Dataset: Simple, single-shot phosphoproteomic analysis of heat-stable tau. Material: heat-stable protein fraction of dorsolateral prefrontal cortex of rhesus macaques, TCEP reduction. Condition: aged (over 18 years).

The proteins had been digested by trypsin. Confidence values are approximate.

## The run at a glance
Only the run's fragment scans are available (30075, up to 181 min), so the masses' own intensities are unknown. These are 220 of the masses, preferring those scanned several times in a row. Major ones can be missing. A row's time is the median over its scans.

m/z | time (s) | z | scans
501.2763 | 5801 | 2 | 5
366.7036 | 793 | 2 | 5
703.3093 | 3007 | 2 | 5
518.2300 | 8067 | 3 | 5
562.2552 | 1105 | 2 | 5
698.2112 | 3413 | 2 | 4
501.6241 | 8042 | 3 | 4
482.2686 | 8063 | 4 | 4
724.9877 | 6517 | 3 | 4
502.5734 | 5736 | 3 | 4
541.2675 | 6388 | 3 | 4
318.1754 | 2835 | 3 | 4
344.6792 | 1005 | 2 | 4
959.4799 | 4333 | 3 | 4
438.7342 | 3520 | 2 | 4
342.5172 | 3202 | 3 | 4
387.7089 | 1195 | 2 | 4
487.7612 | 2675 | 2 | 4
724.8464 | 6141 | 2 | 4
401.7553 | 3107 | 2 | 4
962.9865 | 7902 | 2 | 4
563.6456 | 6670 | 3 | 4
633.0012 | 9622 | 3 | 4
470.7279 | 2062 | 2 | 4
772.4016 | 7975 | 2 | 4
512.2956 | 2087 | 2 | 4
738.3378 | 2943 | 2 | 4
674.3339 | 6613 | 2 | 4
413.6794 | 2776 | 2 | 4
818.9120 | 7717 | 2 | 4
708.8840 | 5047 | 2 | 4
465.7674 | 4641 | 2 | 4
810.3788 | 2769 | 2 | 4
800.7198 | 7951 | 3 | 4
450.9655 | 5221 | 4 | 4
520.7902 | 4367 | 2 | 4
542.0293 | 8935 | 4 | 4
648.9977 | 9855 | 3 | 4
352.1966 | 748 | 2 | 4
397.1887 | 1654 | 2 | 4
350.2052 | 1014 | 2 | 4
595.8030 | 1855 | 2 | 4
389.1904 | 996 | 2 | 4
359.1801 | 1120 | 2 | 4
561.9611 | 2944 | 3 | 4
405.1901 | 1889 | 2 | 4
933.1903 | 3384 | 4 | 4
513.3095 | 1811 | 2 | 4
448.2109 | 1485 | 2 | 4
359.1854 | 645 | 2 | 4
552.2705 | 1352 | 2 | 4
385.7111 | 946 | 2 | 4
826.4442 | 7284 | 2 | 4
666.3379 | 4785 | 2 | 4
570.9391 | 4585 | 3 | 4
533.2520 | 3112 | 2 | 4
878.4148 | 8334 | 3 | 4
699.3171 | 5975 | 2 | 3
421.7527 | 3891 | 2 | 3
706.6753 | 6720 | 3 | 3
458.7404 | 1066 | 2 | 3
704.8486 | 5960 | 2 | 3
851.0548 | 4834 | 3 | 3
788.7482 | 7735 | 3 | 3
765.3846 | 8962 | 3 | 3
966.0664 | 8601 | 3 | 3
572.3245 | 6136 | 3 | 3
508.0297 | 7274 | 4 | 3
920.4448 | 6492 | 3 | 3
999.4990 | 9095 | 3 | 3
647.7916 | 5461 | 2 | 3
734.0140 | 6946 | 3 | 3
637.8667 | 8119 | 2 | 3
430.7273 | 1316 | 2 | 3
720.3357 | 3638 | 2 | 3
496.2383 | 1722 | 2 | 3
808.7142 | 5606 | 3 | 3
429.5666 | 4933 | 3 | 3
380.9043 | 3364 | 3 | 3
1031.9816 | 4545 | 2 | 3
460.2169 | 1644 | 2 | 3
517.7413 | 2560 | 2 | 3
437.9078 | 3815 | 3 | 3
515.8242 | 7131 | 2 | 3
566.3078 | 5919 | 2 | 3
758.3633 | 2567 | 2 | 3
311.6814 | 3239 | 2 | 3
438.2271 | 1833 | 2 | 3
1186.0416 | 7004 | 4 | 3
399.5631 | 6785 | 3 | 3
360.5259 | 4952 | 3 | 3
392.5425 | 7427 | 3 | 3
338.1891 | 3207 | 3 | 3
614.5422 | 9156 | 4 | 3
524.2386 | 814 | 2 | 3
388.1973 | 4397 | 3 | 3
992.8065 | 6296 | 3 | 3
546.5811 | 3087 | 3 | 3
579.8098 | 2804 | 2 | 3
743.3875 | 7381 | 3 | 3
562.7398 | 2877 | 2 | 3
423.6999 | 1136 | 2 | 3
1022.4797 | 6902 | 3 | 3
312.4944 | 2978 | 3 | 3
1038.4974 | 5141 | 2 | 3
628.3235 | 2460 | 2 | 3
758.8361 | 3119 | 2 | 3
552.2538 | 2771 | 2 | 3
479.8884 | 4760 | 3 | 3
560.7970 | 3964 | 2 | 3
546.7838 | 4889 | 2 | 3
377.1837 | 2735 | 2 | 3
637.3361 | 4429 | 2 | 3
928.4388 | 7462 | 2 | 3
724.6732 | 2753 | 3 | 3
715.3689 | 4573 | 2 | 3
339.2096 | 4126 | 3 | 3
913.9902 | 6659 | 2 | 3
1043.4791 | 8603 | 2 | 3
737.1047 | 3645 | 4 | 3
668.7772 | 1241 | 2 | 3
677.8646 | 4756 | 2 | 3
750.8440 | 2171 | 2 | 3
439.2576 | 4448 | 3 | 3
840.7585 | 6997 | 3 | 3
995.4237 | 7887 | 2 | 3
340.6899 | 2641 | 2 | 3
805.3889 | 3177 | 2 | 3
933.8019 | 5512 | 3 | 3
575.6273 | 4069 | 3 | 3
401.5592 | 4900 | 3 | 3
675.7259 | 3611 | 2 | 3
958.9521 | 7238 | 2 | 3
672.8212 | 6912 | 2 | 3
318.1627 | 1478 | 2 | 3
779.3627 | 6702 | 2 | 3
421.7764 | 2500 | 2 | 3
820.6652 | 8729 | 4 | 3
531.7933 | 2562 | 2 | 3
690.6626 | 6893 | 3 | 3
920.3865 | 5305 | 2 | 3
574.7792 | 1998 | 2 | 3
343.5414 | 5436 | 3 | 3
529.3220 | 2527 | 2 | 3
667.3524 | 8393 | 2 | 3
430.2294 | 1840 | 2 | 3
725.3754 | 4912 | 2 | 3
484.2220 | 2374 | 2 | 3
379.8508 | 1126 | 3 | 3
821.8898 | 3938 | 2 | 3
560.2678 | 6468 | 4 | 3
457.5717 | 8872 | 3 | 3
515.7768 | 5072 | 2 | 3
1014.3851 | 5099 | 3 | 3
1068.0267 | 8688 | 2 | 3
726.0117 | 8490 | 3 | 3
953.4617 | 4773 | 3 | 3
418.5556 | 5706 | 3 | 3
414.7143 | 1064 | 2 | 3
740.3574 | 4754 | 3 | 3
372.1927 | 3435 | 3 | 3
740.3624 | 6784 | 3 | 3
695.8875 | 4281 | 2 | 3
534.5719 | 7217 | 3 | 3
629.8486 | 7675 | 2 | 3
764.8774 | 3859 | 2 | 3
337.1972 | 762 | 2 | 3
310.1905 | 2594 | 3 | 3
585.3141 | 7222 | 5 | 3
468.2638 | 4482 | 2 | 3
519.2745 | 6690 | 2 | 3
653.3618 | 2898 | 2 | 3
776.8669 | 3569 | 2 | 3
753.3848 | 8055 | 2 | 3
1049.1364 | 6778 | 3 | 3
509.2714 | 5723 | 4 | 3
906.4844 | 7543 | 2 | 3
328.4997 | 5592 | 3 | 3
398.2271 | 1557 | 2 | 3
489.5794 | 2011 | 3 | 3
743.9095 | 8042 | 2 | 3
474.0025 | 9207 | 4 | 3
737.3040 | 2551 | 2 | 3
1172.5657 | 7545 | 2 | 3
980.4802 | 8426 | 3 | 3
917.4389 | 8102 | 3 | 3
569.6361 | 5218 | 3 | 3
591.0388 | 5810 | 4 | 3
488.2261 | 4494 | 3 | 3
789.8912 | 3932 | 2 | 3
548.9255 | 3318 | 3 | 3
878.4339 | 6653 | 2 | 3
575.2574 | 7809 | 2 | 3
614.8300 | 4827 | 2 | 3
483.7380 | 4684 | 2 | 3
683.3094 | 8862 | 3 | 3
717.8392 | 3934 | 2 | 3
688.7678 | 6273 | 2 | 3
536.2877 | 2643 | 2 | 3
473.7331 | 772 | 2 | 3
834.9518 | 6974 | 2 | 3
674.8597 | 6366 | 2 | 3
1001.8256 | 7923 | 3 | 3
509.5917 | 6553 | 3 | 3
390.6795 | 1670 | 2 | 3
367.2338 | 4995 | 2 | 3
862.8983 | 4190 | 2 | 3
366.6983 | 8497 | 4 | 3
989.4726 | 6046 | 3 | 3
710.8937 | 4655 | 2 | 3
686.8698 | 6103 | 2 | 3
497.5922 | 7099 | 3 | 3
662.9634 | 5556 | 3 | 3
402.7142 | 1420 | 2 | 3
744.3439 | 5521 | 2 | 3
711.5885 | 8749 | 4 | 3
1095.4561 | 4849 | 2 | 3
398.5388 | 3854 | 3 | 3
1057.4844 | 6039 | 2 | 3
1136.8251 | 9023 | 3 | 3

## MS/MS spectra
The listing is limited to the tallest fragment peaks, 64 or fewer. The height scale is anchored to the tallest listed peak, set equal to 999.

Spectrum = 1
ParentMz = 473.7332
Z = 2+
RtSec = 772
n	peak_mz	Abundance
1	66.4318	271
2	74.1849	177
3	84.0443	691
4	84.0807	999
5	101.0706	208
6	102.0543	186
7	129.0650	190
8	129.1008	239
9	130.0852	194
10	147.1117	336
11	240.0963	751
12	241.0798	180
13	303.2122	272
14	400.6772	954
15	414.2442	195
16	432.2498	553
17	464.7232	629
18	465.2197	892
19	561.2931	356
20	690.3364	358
Interpretation: QQEEERK (prob. 0.99)
Source protein: Complexin-2 (Cplx2, P84087, Rattus norvegicus) (or a close relative)
Fragment annotation:
E-H2O immonium: 84.0443
K-NH3 immonium: 84.0807
a1: 101.0706
E immonium: 102.0543
y1-H2O: 129.1008
y1-NH3: 130.0852
y1: 147.1117
b2-NH3: 240.0963
y2: 303.2122
b6 2+: 400.6772
y3-H2O: 414.2442
y3: 432.2498
precursor-H2O 2+: 464.7232
precursor-NH3 2+: 465.2197
y4: 561.2931
y5: 690.3364

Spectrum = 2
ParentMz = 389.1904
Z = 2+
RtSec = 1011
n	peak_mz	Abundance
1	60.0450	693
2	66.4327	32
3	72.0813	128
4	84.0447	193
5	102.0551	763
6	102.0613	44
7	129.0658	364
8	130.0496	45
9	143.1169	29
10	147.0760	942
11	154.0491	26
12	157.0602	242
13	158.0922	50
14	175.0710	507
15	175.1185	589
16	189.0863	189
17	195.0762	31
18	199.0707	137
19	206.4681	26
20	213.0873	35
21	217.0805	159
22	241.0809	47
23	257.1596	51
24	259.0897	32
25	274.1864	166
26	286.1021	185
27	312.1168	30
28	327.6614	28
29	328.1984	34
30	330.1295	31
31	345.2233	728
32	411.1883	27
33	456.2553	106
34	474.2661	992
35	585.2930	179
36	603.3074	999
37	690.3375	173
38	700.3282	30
Interpretation: SSEEAVR (prob. 0.99)
Source protein: Tubulin polymerization-promoting protein (TPPP, F6YD17)
Fragment annotation:
a1: 60.0450
V immonium: 72.0813
E-H2O immonium: 84.0447
E immonium: 102.0551
a2: 147.0760
b2-H2O: 157.0602
y1-NH3: 158.0922
b2: 175.0710
y1: 175.1185
internal SE-CO: 189.0863
internal SE-H2O: 199.0707
internal SE: 217.0805
internal EE-H2O: 241.0809
y2-NH3: 257.1596
internal EE: 259.0897
y2: 274.1864
b3-H2O: 286.1021
internal EEA-H2O: 312.1168
y3-NH3: 328.1984
internal EEA: 330.1295
y3: 345.2233
y4-H2O: 456.2553
y4: 474.2661
y5-H2O: 585.2930
y5: 603.3074
y6: 690.3375

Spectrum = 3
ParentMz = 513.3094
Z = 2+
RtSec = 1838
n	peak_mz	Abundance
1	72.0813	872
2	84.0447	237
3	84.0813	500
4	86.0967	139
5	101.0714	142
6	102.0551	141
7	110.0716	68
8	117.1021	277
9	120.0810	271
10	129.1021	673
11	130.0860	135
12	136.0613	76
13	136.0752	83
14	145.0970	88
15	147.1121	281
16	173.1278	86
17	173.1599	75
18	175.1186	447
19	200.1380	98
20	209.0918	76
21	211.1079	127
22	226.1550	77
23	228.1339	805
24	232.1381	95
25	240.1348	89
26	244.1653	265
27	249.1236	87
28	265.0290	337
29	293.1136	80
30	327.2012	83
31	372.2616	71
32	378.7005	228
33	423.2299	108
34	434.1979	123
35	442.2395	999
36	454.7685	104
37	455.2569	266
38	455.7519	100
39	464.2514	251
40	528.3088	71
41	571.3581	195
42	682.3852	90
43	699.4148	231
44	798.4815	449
Interpretation: VQVQAQKPK (prob. 0.99)
Source protein: SRA stem-loop-interacting RNA-binding protein, mitochondrial (SLIRP, G7MYX2)
Fragment annotation:
V immonium: 72.0813
Q-NH3 immonium: 84.0447
K-NH3 immonium: 84.0813
Q immonium: 101.0714
y1-H2O: 129.1021
y1-NH3: 130.0860
y1: 147.1121
a2: 200.1380
b2-NH3: 211.1079
y2-H2O: 226.1550
b2: 228.1339
y2: 244.1653
b3: 327.2012
y3: 372.2616
b4: 455.2569
y5: 571.3581
y6-NH3: 682.3852
y6: 699.4148
y7: 798.4815

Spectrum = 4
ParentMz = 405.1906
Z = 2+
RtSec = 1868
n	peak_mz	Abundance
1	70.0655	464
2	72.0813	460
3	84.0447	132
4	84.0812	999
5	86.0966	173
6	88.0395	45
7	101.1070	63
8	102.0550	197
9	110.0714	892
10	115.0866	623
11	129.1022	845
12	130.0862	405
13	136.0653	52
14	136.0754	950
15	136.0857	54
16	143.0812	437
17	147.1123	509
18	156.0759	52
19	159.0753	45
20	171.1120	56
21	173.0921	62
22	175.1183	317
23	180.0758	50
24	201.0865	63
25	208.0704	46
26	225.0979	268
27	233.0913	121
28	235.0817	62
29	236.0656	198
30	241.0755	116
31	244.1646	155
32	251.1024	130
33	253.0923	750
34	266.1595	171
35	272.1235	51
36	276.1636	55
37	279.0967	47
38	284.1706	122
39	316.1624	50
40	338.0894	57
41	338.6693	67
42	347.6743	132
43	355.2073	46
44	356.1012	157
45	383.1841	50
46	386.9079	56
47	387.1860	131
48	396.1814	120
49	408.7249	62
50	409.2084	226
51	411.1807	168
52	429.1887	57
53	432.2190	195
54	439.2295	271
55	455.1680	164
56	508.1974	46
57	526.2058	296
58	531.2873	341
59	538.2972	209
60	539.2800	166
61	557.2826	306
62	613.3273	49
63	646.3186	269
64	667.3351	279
Interpretation: DHCVAHK (prob. 0.99)
Source protein: Cytochrome b-c1 complex subunit 6 (EGK_00714, G7MGR1)
Fragment annotation:
V immonium: 72.0813
K-NH3 immonium: 84.0812
a1: 88.0395
K immonium: 101.1070
H immonium: 110.0714
y1-H2O: 129.1022
y1-NH3: 130.0862
y1: 147.1123
a2: 225.0979
b2-H2O: 235.0817
b2: 253.0923
y2-H2O: 266.1595
y2: 284.1706
b3-H2O: 338.0894
y6 2+: 347.6743
y3: 355.2073
b3: 356.1012
precursor-H2O 2+: 396.1814
internal HCVA: 411.1807
b4: 455.1680
b5-H2O: 508.1974
b5: 526.2058
y5: 557.2826

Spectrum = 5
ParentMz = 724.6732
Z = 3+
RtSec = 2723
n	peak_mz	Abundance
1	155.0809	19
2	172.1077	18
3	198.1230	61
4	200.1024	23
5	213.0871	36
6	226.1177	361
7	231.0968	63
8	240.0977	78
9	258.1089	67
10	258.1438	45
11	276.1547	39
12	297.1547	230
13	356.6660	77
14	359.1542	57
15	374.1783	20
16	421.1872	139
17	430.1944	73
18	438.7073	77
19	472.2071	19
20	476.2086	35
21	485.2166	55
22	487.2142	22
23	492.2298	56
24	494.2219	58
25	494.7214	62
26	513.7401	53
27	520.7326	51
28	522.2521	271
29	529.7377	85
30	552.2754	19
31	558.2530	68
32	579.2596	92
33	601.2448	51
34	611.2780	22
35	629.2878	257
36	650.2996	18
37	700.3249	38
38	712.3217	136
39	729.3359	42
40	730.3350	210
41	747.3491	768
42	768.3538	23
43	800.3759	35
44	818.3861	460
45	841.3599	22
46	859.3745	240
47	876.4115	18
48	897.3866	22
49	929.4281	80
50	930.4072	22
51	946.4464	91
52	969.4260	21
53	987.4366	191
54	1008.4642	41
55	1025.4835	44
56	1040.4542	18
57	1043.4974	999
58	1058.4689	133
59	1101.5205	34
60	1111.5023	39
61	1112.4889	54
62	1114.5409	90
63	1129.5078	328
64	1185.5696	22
Interpretation: KGEGDAATEQAAPQAPASSEEK (prob. 0.99)
Source protein: Neuromodulin (EGK_11312, G7MKD0)
Fragment annotation:
internal QA-CO: 172.1077
internal PQ-CO: 198.1230
internal QA: 200.1024
internal TE-H2O: 213.0871
internal PQ: 226.1177
internal TE: 231.0968
internal EQ-H2O: 240.0977
internal EQ: 258.1089
y2-H2O: 258.1438
y2: 276.1547
b3-H2O: 297.1547
b8-H2O 2+: 356.6660
internal TEQ: 359.1542
y7 2+: 374.1783
b9-H2O 2+: 421.1872
b9 2+: 430.1944
b10-H2O 2+: 485.2166
b5: 487.2142
y4: 492.2298
b10 2+: 494.2219
b10 2+ isotope: 494.7214
y10-NH3 2+: 513.7401
b11-H2O 2+: 520.7326
y10 2+: 522.2521
b11 2+: 529.7377
internal PQAPAS: 552.2754
b6: 558.2530
y5: 579.2596
internal PASSEE: 601.2448
b7-H2O: 611.2780
b7: 629.2878
y6: 650.2996
b8-H2O: 712.3217
y7-H2O: 729.3359
b8: 730.3350
y7: 747.3491
y8-H2O: 800.3759
y8: 818.3861
b9-H2O: 841.3599
b9: 859.3745
y19 2+: 929.4281
y9: 946.4464
b10-H2O: 969.4260
b10: 987.4366
y10-H2O: 1025.4835
b11-H2O: 1040.4542
y10: 1043.4974
b11: 1058.4689
a12: 1101.5205
b12-H2O: 1111.5023
b12-NH3: 1112.4889
y11: 1114.5409
b12: 1129.5078
y12: 1185.5696

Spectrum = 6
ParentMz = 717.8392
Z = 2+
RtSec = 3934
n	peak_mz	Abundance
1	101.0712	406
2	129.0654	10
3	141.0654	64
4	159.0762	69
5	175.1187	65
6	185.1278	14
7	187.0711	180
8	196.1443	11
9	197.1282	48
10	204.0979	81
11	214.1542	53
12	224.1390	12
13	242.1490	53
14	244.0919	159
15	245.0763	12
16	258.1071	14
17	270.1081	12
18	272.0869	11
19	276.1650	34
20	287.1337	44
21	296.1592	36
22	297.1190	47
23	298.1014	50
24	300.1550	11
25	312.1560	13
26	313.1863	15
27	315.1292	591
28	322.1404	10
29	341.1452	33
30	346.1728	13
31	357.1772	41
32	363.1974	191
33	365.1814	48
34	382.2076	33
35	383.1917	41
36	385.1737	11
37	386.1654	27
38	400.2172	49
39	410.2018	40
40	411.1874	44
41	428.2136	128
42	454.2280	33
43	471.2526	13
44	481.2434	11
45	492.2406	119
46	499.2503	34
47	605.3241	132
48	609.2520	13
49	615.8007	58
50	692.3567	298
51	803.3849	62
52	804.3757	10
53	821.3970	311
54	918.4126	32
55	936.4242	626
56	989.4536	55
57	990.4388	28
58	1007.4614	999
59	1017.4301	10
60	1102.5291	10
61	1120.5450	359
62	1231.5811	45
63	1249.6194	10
Interpretation: ADQLADESLESTR (prob. 0.99)
Source protein: Synaptosomal-associated protein 25 (SNAP25, P60877)
Fragment annotation:
Q immonium: 101.0712
a2: 159.0762
y1: 175.1187
internal LA: 185.1278
b2: 187.0711
internal QL-CO: 214.1542
internal QL: 242.1490
internal DQ: 244.0919
internal DE: 245.0763
y2: 276.1650
a3: 287.1337
b3-H2O: 297.1190
b3-NH3: 298.1014
internal LAD: 300.1550
internal QLA: 313.1863
b3: 315.1292
y3-NH3: 346.1728
internal DQL: 357.1772
y3: 363.1974
a4: 400.2172
b4-H2O: 410.2018
b4-NH3: 411.1874
b4: 428.2136
a5: 471.2526
b5-H2O: 481.2434
y4: 492.2406
b5: 499.2503
y5: 605.3241
y11-H2O 2+: 615.8007
y6: 692.3567
y7-H2O: 803.3849
y7-NH3: 804.3757
y7: 821.3970
y8-H2O: 918.4126
y8: 936.4242
y9-H2O: 989.4536
y9-NH3: 990.4388
y9: 1007.4614
y10-H2O: 1102.5291
y10: 1120.5450
y11-NH3: 1231.5811

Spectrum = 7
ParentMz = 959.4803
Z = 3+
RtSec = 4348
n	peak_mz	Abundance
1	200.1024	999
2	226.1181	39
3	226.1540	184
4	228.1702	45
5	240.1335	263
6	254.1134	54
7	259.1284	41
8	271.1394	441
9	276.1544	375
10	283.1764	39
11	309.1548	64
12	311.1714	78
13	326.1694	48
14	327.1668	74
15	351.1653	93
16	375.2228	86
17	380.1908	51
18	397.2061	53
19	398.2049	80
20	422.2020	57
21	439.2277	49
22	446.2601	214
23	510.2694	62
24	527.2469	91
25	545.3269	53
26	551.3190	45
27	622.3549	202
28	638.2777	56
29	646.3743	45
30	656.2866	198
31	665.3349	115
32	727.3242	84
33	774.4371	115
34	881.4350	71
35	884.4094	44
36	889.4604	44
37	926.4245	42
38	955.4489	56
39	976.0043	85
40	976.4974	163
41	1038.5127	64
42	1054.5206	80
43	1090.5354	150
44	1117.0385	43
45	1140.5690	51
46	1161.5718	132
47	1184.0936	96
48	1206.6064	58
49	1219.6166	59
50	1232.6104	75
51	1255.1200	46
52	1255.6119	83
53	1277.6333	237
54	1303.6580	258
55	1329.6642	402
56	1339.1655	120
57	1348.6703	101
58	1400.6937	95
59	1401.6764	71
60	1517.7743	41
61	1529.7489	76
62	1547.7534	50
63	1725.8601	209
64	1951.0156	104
Interpretation: AQAPAASAEEPKPVEAPAANSDQTVAVKE (prob. 0.99)
Source protein: Brain abundant membrane attached signal protein 1 (BASP1, H9ERL9)
Fragment annotation:
b2: 200.1024
internal PK: 226.1540
internal VK: 228.1702
internal APA: 240.1335
b3-NH3: 254.1134
y2-NH3: 259.1284
b3: 271.1394
y2: 276.1544
internal APAA: 311.1714
internal PVE: 326.1694
internal PAAS: 327.1668
b4-NH3: 351.1653
y3: 375.2228
internal PVEA: 397.2061
internal PAASA: 398.2049
b5-NH3: 422.2020
b5: 439.2277
y4: 446.2601
b6: 510.2694
internal PAASAE: 527.2469
y5: 545.3269
internal PKPVE: 551.3190
internal PKPVEA: 622.3549
y6: 646.3743
y13 2+: 665.3349
y7: 774.4371
y8: 889.4604
b10: 926.4245
y19 2+: 976.0043
y9: 976.4974
y10: 1090.5354
y22 2+: 1140.5690
y11: 1161.5718
y23 2+: 1184.0936
y24 2+: 1219.6166
y12: 1232.6104
y25 2+: 1255.1200
y25 2+ isotope: 1255.6119
y26 2+: 1303.6580
y13: 1329.6642
y27 2+: 1339.1655
y14: 1400.6937
y15: 1529.7489
b16: 1547.7534
y17: 1725.8601
y19: 1951.0156

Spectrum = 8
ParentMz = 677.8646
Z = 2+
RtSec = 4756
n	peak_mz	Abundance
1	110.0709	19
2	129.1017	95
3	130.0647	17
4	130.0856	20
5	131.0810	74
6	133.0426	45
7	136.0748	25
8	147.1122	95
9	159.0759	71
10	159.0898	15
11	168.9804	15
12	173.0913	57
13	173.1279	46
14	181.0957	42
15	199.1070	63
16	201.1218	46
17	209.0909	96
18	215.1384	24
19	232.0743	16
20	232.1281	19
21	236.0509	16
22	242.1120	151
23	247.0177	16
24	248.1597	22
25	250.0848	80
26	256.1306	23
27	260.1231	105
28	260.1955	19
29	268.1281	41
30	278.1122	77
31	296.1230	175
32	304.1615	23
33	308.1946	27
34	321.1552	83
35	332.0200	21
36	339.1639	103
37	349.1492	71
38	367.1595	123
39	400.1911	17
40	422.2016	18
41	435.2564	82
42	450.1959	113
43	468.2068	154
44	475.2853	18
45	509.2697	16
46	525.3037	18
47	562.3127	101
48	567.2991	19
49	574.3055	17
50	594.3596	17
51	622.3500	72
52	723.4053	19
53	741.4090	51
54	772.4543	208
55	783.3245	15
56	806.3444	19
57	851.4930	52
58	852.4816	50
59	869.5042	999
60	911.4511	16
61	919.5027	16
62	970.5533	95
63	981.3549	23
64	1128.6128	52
Interpretation: EPSATPPISNLTK (prob. 0.99)
Source protein: CAP-Gly domain-containing protein (EGK_04303, G7N627)
Fragment annotation:
y1-H2O: 129.1017
y1-NH3: 130.0856
internal SA-CO: 131.0810
y1: 147.1122
internal SA: 159.0759
internal AT: 173.0913
internal IS-CO: 173.1279
a2: 199.1070
internal IS: 201.1218
b2-H2O: 209.0909
internal LT: 215.1384
internal SAT-H2O: 242.1120
y2: 248.1597
internal PSA: 256.1306
internal SAT: 260.1231
b3-H2O: 296.1230
internal PPI: 308.1946
b4-H2O: 367.1595
y8 2+: 435.2564
b5-H2O: 468.2068
y4: 475.2853
internal PPISN: 509.2697
internal PISNL: 525.3037
y5: 562.3127
internal PPISNL: 622.3500
y7: 772.4543
y8-H2O: 851.4930
y8-NH3: 852.4816
y8: 869.5042
y9: 970.5533
y11: 1128.6128

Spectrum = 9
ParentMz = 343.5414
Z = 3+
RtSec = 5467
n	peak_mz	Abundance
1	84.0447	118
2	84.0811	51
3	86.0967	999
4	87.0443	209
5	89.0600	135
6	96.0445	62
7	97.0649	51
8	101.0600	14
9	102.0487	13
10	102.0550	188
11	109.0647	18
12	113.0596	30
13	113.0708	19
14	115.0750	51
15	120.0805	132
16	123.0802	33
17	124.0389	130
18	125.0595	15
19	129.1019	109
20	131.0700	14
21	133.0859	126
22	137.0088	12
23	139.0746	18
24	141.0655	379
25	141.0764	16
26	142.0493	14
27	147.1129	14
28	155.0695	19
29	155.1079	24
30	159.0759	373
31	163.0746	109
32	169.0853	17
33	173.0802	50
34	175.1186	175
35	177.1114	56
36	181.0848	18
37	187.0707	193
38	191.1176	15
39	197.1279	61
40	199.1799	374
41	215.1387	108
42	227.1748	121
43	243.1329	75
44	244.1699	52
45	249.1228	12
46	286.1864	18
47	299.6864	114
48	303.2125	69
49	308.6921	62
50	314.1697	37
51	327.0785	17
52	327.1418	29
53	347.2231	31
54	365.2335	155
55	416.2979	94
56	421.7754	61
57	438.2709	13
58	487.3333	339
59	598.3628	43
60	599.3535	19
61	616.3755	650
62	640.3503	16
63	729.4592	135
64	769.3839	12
Interpretation: GELLEAIKR (prob. 0.99)
Source protein: Superoxide dismutase [Mn], mitochondrial (SOD2, Q8HXP2)
Fragment annotation:
E-H2O immonium: 84.0447
K-NH3 immonium: 84.0811
L/I immonium: 86.0967
E immonium: 102.0550
a2: 159.0759
y1: 175.1186
b2: 187.0707
internal LL-CO: 199.1799
internal EL-CO: 215.1387
internal LL: 227.1748
internal EL: 243.1329
y4 2+: 244.1699
y2-NH3: 286.1864
y5-H2O 2+: 299.6864
y2: 303.2125
y5 2+: 308.6921
internal LEA: 314.1697
y6 2+: 365.2335
y3: 416.2979
y7 2+: 421.7754
y4: 487.3333
y5-H2O: 598.3628
y5-NH3: 599.3535
y5: 616.3755
y6: 729.4592

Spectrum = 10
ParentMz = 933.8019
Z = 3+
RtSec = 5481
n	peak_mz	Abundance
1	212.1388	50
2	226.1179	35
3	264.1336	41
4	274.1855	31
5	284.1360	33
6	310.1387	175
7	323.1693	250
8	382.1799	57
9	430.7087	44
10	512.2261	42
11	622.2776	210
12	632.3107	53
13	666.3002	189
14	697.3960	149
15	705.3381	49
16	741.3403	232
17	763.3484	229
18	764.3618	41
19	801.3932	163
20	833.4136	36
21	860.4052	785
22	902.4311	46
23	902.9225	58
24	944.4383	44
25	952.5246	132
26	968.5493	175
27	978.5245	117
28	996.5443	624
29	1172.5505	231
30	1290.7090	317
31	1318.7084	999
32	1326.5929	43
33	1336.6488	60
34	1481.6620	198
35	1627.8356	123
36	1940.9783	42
Interpretation: RATLGPTPTTPPQPPDPSQPPPGPMQH (prob. 0.90)
Source protein: E3 ubiquitin-protein ligase PPP1R11 (PPP1R11, Q5TM51)
Fragment annotation:
internal PQ: 226.1179
y2: 284.1360
internal PPD: 310.1387
internal PPQ: 323.1693
y7 2+: 382.1799
y8 2+: 430.7087
y4: 512.2261
internal PPDPSQ: 622.2776
y6: 666.3002
b7: 697.3960
y14 2+: 741.3403
y7: 763.3484
y8: 860.4052
y17 2+: 902.4311
y18-NH3 2+: 944.4383
a10: 968.5493
b10-H2O: 978.5245
b10: 996.5443
y11: 1172.5505
a13: 1290.7090
b13: 1318.7084
b16: 1627.8356

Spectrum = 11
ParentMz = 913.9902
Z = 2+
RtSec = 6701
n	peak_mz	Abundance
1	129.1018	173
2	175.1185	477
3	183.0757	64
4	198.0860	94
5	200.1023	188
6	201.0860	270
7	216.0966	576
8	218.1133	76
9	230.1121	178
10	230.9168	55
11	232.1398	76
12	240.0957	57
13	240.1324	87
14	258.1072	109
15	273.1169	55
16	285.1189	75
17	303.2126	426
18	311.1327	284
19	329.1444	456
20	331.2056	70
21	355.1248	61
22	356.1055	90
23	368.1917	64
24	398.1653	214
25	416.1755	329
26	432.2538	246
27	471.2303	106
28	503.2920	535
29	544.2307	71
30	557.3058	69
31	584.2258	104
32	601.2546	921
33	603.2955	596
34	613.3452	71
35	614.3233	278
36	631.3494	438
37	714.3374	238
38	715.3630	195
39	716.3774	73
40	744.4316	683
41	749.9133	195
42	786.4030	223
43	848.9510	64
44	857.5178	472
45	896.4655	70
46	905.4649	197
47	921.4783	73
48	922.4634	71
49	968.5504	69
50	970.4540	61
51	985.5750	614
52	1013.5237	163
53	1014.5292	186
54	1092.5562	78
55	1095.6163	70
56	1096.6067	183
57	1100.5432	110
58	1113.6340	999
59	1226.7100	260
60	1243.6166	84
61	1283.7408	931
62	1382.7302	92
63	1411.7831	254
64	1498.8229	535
Interpretation: [Acetyl]-ASQSQGIQQLLQAEKR (prob. 0.99)
Source protein: V-type proton ATPase subunit G 2 (ATP6V1G2, Q5TM18)
Fragment annotation:
y1: 175.1185
b2-H2O: 183.0757
internal SQ-H2O: 198.0860
internal QA: 200.1023
b2: 201.0860
internal SQ: 216.0966
internal SQG: 273.1169
y2: 303.2126
b3-H2O: 311.1327
b3: 329.1444
b4-H2O: 398.1653
b4: 416.1755
y3: 432.2538
y4: 503.2920
b5: 544.2307
b6-NH3: 584.2258
b6: 601.2546
y5-H2O: 613.3452
y5-NH3: 614.3233
y5: 631.3494
b7: 714.3374
y6: 744.4316
y13 2+: 749.9133
y15-NH3 2+: 848.9510
y7: 857.5178
precursor-NH3 2+: 905.4649
y8-NH3: 968.5504
b9: 970.4540
y8: 985.5750
y9-H2O: 1095.6163
y9-NH3: 1096.6067
y9: 1113.6340
y10: 1226.7100
y11: 1283.7408
y12: 1411.7831
y13: 1498.8229

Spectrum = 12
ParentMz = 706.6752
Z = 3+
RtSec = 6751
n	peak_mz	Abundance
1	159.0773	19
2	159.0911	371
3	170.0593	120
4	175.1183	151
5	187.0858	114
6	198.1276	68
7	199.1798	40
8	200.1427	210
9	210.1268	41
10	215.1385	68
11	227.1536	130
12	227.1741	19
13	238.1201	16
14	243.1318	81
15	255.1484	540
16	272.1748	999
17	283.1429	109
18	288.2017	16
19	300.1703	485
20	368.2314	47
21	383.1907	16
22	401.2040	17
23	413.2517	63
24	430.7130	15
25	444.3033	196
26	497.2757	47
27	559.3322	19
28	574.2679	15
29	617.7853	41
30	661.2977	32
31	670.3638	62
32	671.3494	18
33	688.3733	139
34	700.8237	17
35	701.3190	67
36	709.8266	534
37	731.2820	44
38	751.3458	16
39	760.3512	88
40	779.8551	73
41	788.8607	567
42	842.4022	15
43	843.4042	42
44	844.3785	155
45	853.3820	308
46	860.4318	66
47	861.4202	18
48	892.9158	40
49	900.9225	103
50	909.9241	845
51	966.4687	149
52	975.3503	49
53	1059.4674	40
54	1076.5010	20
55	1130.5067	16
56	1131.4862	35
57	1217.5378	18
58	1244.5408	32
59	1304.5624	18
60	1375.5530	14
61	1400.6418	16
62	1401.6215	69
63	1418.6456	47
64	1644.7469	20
Interpretation: WLLEGTPSSASEGDEDLRR (prob. 0.99)
Source protein: Paralemmin-1 (PALM, A0A1D5QN16)
Fragment annotation:
internal GT: 159.0773
W immonium: 159.0911
y1: 175.1183
internal LL-CO: 199.1798
internal LE-CO: 215.1385
internal LL: 227.1741
internal LE: 243.1318
a2: 272.1748
b2: 300.1703
internal LEGT: 401.2040
b3: 413.2517
y7 2+: 430.7130
y3: 444.3033
y4: 559.3322
y10 2+: 574.2679
y11 2+: 617.7853
y12 2+: 661.2977
y5-H2O: 670.3638
y5-NH3: 671.3494
y5: 688.3733
y13-H2O 2+: 700.8237
y13-NH3 2+: 701.3190
y13 2+: 709.8266
y14-H2O 2+: 751.3458
y14 2+: 760.3512
y15-H2O 2+: 779.8551
y15 2+: 788.8607
y7-H2O: 842.4022
y16-H2O 2+: 844.3785
y16 2+: 853.3820
y17-H2O 2+: 900.9225
y17 2+: 909.9241
y18 2+: 966.4687
y9-NH3: 1059.4674
y9: 1076.5010
y10-NH3: 1130.5067
y11-NH3: 1217.5378
y12-NH3: 1304.5624
y13-H2O: 1400.6418
y13-NH3: 1401.6215
y13: 1418.6456

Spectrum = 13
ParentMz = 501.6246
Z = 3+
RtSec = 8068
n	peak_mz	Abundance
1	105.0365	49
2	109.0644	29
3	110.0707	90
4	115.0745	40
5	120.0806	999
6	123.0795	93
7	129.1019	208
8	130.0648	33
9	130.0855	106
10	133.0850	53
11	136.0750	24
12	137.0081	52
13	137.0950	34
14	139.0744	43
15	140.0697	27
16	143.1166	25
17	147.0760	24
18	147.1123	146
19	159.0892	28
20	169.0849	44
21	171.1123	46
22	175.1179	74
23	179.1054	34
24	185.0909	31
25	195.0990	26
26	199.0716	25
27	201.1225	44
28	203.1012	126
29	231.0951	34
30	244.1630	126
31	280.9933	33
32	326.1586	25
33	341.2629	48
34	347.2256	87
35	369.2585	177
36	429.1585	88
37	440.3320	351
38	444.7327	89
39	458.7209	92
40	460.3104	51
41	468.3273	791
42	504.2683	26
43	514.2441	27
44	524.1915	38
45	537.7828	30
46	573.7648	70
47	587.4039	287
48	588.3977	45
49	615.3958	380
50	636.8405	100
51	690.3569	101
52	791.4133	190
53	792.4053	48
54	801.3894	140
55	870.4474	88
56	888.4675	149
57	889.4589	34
Interpretation: RLVVFPTDDISLK (prob. 0.99)
Source protein: Neural cell adhesion molecule L1 (L1CAM, A0A5F8A8K1)
Fragment annotation:
F immonium: 120.0806
y1-H2O: 129.1019
y1-NH3: 130.0855
y1: 147.1123
internal IS: 201.1225
a3: 341.2629
y3: 347.2256
b3: 369.2585
internal PTDD: 429.1585
a4: 440.3320
y8 2+: 444.7327
y4: 460.3104
b4: 468.3273
a5: 587.4039
b5: 615.3958
y6: 690.3569
y7: 791.4133
y8-H2O: 870.4474
y8: 888.4675

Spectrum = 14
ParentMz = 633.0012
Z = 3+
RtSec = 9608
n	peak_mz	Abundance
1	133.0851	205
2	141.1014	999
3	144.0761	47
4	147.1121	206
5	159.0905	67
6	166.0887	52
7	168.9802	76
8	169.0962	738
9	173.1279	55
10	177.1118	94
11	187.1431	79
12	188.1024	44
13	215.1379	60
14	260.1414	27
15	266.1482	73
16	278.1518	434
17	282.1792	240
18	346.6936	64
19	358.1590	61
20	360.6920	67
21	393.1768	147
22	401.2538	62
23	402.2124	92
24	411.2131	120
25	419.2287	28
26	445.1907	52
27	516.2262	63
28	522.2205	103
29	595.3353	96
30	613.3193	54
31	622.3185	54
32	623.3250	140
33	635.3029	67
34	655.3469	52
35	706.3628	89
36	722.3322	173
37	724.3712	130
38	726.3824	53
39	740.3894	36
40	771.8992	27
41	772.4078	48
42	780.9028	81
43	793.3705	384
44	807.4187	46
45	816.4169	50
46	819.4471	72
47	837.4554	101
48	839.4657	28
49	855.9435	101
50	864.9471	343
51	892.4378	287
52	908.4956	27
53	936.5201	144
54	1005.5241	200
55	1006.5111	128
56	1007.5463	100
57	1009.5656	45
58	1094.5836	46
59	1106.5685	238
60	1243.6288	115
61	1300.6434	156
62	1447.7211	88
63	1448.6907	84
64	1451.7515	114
Interpretation: APPALFGHTLVASLEDMK (prob. 0.99)
Source protein: Microtubule-associated protein (EGK_04746, G7N8T0)
Fragment annotation:
a2: 141.1014
y1: 147.1121
b2: 169.0962
internal TL-CO: 187.1431
internal TL: 215.1379
y2-H2O: 260.1414
b3: 266.1482
y2: 278.1518
internal PAL: 282.1792
internal LED: 358.1590
y3: 393.1768
internal SLED: 445.1907
y4: 522.2205
y11 2+: 622.3185
internal PALFGH: 623.3250
y5: 635.3029
y6: 722.3322
y14-H2O 2+: 771.8992
y14-H2O 2+ isotope: 772.4078
y14 2+: 780.9028
y7: 793.3705
y15-H2O 2+: 807.4187
y15 2+: 816.4169
y16-H2O 2+: 855.9435
y16 2+: 864.9471
y8: 892.4378
y9: 1005.5241
y10: 1106.5685
y11: 1243.6288
y12: 1300.6434
y13: 1447.7211

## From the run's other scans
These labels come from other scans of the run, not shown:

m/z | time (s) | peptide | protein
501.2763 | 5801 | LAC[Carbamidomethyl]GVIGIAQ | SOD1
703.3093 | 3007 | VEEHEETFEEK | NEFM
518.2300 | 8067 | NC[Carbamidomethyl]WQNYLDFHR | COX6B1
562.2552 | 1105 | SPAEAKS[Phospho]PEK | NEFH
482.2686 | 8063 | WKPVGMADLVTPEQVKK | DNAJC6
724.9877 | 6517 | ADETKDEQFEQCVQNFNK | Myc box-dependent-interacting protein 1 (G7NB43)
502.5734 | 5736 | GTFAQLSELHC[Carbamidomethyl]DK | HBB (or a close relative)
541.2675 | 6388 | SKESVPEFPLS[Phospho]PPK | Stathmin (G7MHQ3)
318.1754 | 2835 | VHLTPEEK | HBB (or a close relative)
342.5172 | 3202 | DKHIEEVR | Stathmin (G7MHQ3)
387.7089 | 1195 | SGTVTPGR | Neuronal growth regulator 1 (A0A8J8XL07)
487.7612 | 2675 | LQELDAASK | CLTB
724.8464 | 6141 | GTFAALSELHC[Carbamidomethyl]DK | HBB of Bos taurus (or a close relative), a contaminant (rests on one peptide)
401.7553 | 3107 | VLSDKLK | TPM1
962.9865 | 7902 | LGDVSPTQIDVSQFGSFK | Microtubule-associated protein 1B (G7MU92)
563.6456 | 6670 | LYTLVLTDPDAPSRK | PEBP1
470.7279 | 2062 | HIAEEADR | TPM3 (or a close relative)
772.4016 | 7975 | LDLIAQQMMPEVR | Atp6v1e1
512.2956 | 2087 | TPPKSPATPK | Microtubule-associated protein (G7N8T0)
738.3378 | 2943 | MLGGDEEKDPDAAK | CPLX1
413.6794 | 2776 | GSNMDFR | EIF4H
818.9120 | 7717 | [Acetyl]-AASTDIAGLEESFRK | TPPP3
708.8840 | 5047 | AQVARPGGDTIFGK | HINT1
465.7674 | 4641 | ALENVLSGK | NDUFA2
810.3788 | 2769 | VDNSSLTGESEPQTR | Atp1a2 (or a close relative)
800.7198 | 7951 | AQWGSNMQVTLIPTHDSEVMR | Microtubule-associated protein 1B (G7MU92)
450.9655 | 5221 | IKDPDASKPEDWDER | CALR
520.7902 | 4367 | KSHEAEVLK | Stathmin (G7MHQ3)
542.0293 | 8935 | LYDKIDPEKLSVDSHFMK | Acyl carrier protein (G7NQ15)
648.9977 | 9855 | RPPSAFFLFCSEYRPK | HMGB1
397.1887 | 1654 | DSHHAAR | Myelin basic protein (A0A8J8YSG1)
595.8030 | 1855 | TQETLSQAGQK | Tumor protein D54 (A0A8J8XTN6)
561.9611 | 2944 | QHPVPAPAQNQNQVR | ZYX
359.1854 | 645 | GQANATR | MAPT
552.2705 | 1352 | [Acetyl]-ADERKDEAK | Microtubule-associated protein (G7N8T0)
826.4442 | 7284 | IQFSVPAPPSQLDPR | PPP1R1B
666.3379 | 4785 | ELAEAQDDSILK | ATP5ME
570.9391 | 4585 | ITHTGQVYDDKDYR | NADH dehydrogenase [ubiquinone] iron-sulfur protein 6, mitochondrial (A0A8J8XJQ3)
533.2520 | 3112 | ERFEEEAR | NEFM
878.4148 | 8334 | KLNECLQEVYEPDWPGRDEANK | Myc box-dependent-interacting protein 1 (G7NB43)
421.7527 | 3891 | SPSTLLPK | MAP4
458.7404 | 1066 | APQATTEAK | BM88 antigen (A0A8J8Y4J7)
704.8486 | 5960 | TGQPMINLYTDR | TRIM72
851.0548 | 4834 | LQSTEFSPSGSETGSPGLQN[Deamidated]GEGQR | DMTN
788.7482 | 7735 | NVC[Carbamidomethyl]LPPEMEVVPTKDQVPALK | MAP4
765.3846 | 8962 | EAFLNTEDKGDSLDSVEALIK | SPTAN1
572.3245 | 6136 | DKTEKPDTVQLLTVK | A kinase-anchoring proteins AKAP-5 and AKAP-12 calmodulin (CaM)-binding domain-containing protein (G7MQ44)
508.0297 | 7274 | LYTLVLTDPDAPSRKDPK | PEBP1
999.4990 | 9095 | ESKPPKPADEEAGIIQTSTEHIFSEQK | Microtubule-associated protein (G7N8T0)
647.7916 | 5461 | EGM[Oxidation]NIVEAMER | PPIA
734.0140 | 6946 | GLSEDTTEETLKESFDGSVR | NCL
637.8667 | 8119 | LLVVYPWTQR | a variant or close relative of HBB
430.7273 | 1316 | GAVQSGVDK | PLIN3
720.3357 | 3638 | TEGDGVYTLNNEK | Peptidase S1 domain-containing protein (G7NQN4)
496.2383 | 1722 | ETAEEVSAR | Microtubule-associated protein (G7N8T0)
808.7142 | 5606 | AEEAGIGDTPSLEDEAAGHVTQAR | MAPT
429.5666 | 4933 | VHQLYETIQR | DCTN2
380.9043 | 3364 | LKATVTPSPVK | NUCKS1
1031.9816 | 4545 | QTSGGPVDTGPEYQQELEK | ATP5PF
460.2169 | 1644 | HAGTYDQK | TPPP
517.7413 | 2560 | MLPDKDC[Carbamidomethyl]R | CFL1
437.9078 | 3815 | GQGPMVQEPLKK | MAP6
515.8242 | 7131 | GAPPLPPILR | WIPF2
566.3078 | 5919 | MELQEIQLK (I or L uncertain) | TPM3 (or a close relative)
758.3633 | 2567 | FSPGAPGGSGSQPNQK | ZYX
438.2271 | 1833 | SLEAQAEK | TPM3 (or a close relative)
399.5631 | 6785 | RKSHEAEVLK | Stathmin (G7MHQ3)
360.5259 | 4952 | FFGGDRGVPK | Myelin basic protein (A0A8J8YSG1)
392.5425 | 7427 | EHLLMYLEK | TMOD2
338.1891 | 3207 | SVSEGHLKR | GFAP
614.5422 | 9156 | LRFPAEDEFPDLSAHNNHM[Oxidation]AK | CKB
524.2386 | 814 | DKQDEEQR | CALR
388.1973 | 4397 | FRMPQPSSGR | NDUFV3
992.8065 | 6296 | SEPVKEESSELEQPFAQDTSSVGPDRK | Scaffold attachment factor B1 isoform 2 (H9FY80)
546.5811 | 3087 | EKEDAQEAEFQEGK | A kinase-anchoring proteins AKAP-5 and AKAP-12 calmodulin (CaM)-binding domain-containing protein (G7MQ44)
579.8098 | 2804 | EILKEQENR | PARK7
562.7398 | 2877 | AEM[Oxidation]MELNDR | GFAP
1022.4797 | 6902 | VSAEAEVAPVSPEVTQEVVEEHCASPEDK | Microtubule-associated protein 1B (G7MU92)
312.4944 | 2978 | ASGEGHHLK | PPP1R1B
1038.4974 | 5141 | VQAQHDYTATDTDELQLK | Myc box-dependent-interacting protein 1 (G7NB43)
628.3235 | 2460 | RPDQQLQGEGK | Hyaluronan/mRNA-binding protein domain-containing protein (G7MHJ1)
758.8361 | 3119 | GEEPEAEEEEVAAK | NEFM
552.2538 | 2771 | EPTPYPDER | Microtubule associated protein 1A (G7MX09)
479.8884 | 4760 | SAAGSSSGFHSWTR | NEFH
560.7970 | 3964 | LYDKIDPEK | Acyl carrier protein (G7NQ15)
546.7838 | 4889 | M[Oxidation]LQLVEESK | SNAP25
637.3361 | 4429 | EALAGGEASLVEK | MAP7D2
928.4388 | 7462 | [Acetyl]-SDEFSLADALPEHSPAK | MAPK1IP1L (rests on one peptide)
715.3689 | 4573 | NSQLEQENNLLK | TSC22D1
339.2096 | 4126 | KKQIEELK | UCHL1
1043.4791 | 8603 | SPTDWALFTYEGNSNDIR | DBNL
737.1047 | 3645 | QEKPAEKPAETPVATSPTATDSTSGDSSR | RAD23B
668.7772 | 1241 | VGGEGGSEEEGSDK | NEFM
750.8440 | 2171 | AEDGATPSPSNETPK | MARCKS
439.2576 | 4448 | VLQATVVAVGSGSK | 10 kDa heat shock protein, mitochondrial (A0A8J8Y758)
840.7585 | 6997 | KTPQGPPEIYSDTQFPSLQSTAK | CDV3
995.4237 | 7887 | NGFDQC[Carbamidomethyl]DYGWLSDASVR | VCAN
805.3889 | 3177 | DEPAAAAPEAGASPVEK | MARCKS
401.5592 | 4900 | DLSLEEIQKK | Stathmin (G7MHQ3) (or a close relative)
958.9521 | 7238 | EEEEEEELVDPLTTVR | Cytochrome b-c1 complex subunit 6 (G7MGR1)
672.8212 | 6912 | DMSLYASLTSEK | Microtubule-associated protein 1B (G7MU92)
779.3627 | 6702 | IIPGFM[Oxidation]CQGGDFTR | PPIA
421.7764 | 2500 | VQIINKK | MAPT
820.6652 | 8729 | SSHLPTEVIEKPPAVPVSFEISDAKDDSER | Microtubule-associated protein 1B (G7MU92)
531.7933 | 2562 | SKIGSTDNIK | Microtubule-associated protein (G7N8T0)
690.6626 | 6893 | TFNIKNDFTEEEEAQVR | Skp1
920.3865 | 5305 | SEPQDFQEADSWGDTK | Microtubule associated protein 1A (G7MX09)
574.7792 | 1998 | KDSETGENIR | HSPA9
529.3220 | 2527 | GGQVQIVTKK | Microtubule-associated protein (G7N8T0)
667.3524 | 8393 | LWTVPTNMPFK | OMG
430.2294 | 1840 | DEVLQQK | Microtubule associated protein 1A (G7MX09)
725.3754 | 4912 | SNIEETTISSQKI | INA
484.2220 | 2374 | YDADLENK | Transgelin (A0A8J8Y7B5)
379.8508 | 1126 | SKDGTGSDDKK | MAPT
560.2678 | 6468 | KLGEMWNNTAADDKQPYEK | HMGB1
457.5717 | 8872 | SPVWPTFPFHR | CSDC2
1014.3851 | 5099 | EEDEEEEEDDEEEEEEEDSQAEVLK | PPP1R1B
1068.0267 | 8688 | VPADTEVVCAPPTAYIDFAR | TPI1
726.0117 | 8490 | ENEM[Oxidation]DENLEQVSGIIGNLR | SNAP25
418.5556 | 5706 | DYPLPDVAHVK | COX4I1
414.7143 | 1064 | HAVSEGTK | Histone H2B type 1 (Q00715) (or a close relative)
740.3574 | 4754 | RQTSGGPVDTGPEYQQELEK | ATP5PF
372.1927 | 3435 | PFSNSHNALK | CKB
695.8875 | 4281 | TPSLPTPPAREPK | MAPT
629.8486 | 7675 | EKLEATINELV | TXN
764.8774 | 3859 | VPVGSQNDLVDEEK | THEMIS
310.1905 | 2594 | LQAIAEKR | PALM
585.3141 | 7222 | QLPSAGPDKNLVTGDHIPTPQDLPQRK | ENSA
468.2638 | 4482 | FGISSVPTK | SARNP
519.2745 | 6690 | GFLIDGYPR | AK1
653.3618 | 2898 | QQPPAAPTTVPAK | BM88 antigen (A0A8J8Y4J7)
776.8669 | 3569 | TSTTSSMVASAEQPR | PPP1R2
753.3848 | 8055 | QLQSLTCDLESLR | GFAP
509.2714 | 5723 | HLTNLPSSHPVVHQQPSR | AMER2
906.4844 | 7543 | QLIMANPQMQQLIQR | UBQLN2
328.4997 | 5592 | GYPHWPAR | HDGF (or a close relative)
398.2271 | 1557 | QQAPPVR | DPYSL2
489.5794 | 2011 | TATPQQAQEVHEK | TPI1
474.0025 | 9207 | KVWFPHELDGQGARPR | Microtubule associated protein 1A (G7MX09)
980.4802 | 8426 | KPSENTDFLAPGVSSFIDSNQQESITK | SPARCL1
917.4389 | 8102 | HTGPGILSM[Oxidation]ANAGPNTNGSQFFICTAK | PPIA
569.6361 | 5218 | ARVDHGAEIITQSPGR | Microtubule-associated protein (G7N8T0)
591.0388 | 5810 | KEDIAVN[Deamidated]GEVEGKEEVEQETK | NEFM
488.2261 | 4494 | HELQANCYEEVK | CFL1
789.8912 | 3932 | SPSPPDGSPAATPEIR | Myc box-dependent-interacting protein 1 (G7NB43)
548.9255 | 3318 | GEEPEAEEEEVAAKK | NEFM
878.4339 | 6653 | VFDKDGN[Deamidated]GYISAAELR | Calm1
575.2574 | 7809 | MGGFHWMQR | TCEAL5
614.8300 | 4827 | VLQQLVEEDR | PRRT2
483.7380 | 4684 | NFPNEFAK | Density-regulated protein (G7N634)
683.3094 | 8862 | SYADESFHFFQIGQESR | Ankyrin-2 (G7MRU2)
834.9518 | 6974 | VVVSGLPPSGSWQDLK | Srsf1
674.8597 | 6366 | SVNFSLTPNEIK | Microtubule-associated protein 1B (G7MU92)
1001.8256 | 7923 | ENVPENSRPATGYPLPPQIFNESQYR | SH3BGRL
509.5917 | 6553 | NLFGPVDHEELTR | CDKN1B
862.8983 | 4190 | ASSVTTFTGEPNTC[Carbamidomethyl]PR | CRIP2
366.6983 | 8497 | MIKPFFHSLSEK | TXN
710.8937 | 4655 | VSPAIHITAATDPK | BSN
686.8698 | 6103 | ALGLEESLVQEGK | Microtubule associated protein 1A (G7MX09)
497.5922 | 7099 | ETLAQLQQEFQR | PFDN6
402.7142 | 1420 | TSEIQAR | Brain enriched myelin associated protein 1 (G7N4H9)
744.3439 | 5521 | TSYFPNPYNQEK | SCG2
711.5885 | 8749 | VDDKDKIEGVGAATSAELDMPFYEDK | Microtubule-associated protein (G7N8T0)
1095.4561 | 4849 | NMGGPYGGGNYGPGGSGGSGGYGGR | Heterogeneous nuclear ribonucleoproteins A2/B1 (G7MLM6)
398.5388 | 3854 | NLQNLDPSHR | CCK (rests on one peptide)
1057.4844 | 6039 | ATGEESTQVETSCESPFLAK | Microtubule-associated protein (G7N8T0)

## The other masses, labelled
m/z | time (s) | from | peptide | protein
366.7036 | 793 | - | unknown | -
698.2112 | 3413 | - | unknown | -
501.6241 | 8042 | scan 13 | RLVVFPTDDISLK | L1CAM
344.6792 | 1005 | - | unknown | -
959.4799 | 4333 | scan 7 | AQAPAASAEEPKPVEAPAANSDQTVAVKE | BASP1
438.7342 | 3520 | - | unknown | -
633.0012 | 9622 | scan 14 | APPALFGHTLVASLEDMK | Microtubule-associated protein (G7N8T0)
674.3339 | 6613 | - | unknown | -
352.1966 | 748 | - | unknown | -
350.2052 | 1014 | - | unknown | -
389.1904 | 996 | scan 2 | SSEEAVR | TPPP
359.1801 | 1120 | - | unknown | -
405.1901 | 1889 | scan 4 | DHCVAHK | Cytochrome b-c1 complex subunit 6 (G7MGR1)
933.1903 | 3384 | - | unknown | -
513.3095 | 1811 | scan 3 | VQVQAQKPK | SLIRP
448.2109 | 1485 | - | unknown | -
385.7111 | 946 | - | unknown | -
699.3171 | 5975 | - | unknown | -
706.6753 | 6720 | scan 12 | WLLEGTPSSASEGDEDLRR | PALM
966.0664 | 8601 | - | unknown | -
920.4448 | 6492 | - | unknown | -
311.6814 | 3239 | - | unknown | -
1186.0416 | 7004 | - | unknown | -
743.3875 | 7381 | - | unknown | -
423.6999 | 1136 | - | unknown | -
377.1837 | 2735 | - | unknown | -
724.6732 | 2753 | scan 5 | KGEGDAATEQAAPQAPASSEEK | Neuromodulin (G7MKD0)
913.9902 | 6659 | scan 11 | [Acetyl]-ASQSQGIQQLLQAEKR | ATP6V1G2
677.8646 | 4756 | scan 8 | EPSATPPISNLTK | CAP-Gly domain-containing protein (G7N627)
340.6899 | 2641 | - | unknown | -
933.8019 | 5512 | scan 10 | RATLGPTPTTPPQPPDPSQPPPGPMQH | PPP1R11
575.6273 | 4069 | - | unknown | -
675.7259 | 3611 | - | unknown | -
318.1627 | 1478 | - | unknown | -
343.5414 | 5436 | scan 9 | GELLEAIKR | SOD2
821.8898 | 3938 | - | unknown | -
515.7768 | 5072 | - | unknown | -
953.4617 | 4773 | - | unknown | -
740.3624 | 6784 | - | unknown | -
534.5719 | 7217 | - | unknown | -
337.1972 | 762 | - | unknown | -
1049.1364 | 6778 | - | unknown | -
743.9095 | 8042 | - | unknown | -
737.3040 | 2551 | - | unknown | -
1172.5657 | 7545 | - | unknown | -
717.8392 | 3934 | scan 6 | ADQLADESLESTR | SNAP25
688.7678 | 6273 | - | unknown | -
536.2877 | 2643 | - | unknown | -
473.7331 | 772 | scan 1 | QQEEERK | Cplx2 (or a close relative)
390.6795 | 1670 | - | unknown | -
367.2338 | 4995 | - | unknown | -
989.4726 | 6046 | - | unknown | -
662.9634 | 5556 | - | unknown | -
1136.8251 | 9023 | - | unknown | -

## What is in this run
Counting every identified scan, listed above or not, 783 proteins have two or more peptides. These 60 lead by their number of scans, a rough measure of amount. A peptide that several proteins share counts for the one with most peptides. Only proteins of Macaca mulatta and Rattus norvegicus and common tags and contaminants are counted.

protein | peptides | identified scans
Microtubule-associated protein (EGK_04746, G7N8T0) | 136 | 878
Microtubule-associated protein 1B (EGK_16567, G7MU92) | 102 | 436
Microtubule associated protein 1A (EGK_17426, G7MX09) | 100 | 423
ATPase inhibitor, mitochondrial (ATP5IF1, F6ZXX7) | 6 | 413
Neurofilament medium polypeptide (NEFM, F6XT64) | 84 | 393
Synaptosomal-associated protein 25 (SNAP25, P60877) | 32 | 360
Microtubule-associated protein tau (MAPT, P57786) | 40 | 351
Bassoon presynaptic cytomatrix protein (BSN, F7G7A7) | 114 | 286
Calmodulin-1 (Calm1, P0DP29, Rattus norvegicus) | 21 | 274
Neurofilament heavy polypeptide (NEFH, A0A5F7ZGF5) | 58 | 225
Stathmin (EGK_00403, G7MHQ3) | 22 | 218
Myelin basic protein (EGK_09789, A0A8J8YSG1) | 19 | 208
Ankyrin-2 (EGK_16033, G7MRU2) | 90 | 199
Complexin-1 (CPLX1, H9FP10) | 8 | 197
AHNAK nucleoprotein (AHNAK, F6S2X3) | 96 | 173
Stress-induced-phosphoprotein 1 (STIP1, H9Z4N7) | 47 | 168
Neuromodulin (EGK_11312, G7MKD0) | 27 | 166
Superoxide dismutase [Cu-Zn] (SOD1, Q8HXQ0) | 13 | 163
Peptidyl-prolyl cis-trans isomerase A (PPIA, P62940) | 14 | 162
Spectrin alpha chain, non-erythrocytic 1 (SPTAN1, H9EN73) | 80 | 157
Glial fibrillary acidic protein (GFAP, I2CYJ9) | 35 | 146
Tropomyosin alpha-3 chain isoform 4 (TPM3, H9EN02) | 34 | 138
Triosephosphate isomerase (TPI1, P15426) | 20 | 136
Microtubule-associated protein (MAP4, F7BEU8) | 52 | 134
Hemoglobin subunit beta (HBB, P02026) | 14 | 134
Microtubule associated protein 6 (MAP6, A0A5F8AFI8) | 49 | 132
A kinase-anchoring proteins AKAP-5 and AKAP-12 calmodulin (CaM)-binding domain-containing protein (EGK_15252, G7MQ44) | 52 | 131
Ermin (ERMN, A0A1D5Q5I2) | 27 | 130
Ubiquitin carboxyl-terminal hydrolase (UCHL1, A0A1D5RBB0) | 13 | 124
Protein kinase C and casein kinase substrate in neurons protein 1 (PACSIN1, G7MRS0) | 38 | 121
Alpha-synuclein (SNCA, P61143) | 12 | 115
Cofilin 1 (CFL1, A0A1D5RAM4) | 18 | 113
Gamma-synuclein (EGK_19662, A0A8J8XDQ0) | 13 | 108
10 kDa heat shock protein, mitochondrial (EGK_03243, A0A8J8Y758) | 15 | 106
Acyl-CoA-binding protein (DBI, A0A1D5QGH2) | 13 | 106
Src substrate cortactin (CTTN, A0A1D5RDP4) | 33 | 104
N-deacetylase and N-sulfotransferase 1 (NDST1, F6PL92) | 30 | 101
Brain enriched myelin associated protein 1 (EGK_02280, G7N4H9) | 30 | 101
Phosphatidylethanolamine-binding protein 1 (PEBP1, A0A1D5QFC1) | 17 | 101
Beta-synuclein (EGK_17180, A0A8J8Y699) | 10 | 101
Histidine triad nucleotide-binding protein 1 (HINT1, F6R248) | 12 | 95
Transgelin (EGK_11281, A0A8J8Y7B5) | 19 | 94
Brain abundant membrane attached signal protein 1 (BASP1, H9ERL9) | 18 | 94
Reticulon (RTN4, F6UZQ6) | 28 | 92
Myc box-dependent-interacting protein 1 (EGK_05768, G7NB43) | 26 | 91
High mobility group protein B1 (HMGB1, F6Y7C3) | 17 | 89
Cytochrome c oxidase subunit 5B, mitochondrial (LOC707227, A0A5F8A157) | 12 | 88
Early endosome antigen 1 (EEA1, A0A5F7ZEM7) | 44 | 84
Vimentin (INA, F7DY27) | 33 | 83
Creatine kinase B-type (CKB, A0A1D5RHN0) | 12 | 83
Spectrin beta chain (SPTBN1, I0FIZ4) | 42 | 78
Dematin (DMTN, I0FPW9) | 20 | 78
4.1B (EGK_09544, A0A8J8YRG2) | 24 | 75
Tubulin polymerization-promoting protein (TPPP, F6YD17) | 18 | 74
Nucleolin (NCL, H9H3Z4) | 30 | 73
protein deglycase (PARK7, H9FPH1) | 16 | 73
Stress-70 protein, mitochondrial (HSPA9, H9FTU4) | 29 | 69
Far upstream element-binding protein 2 (KHSRP, F7G3Z1) | 27 | 67
Cytochrome c oxidase subunit 5A, mitochondrial (COX5A, Q53CF8) | 13 | 67
Transcription elongation factor A like 5 (TCEAL5, F6XD25) | 15 | 62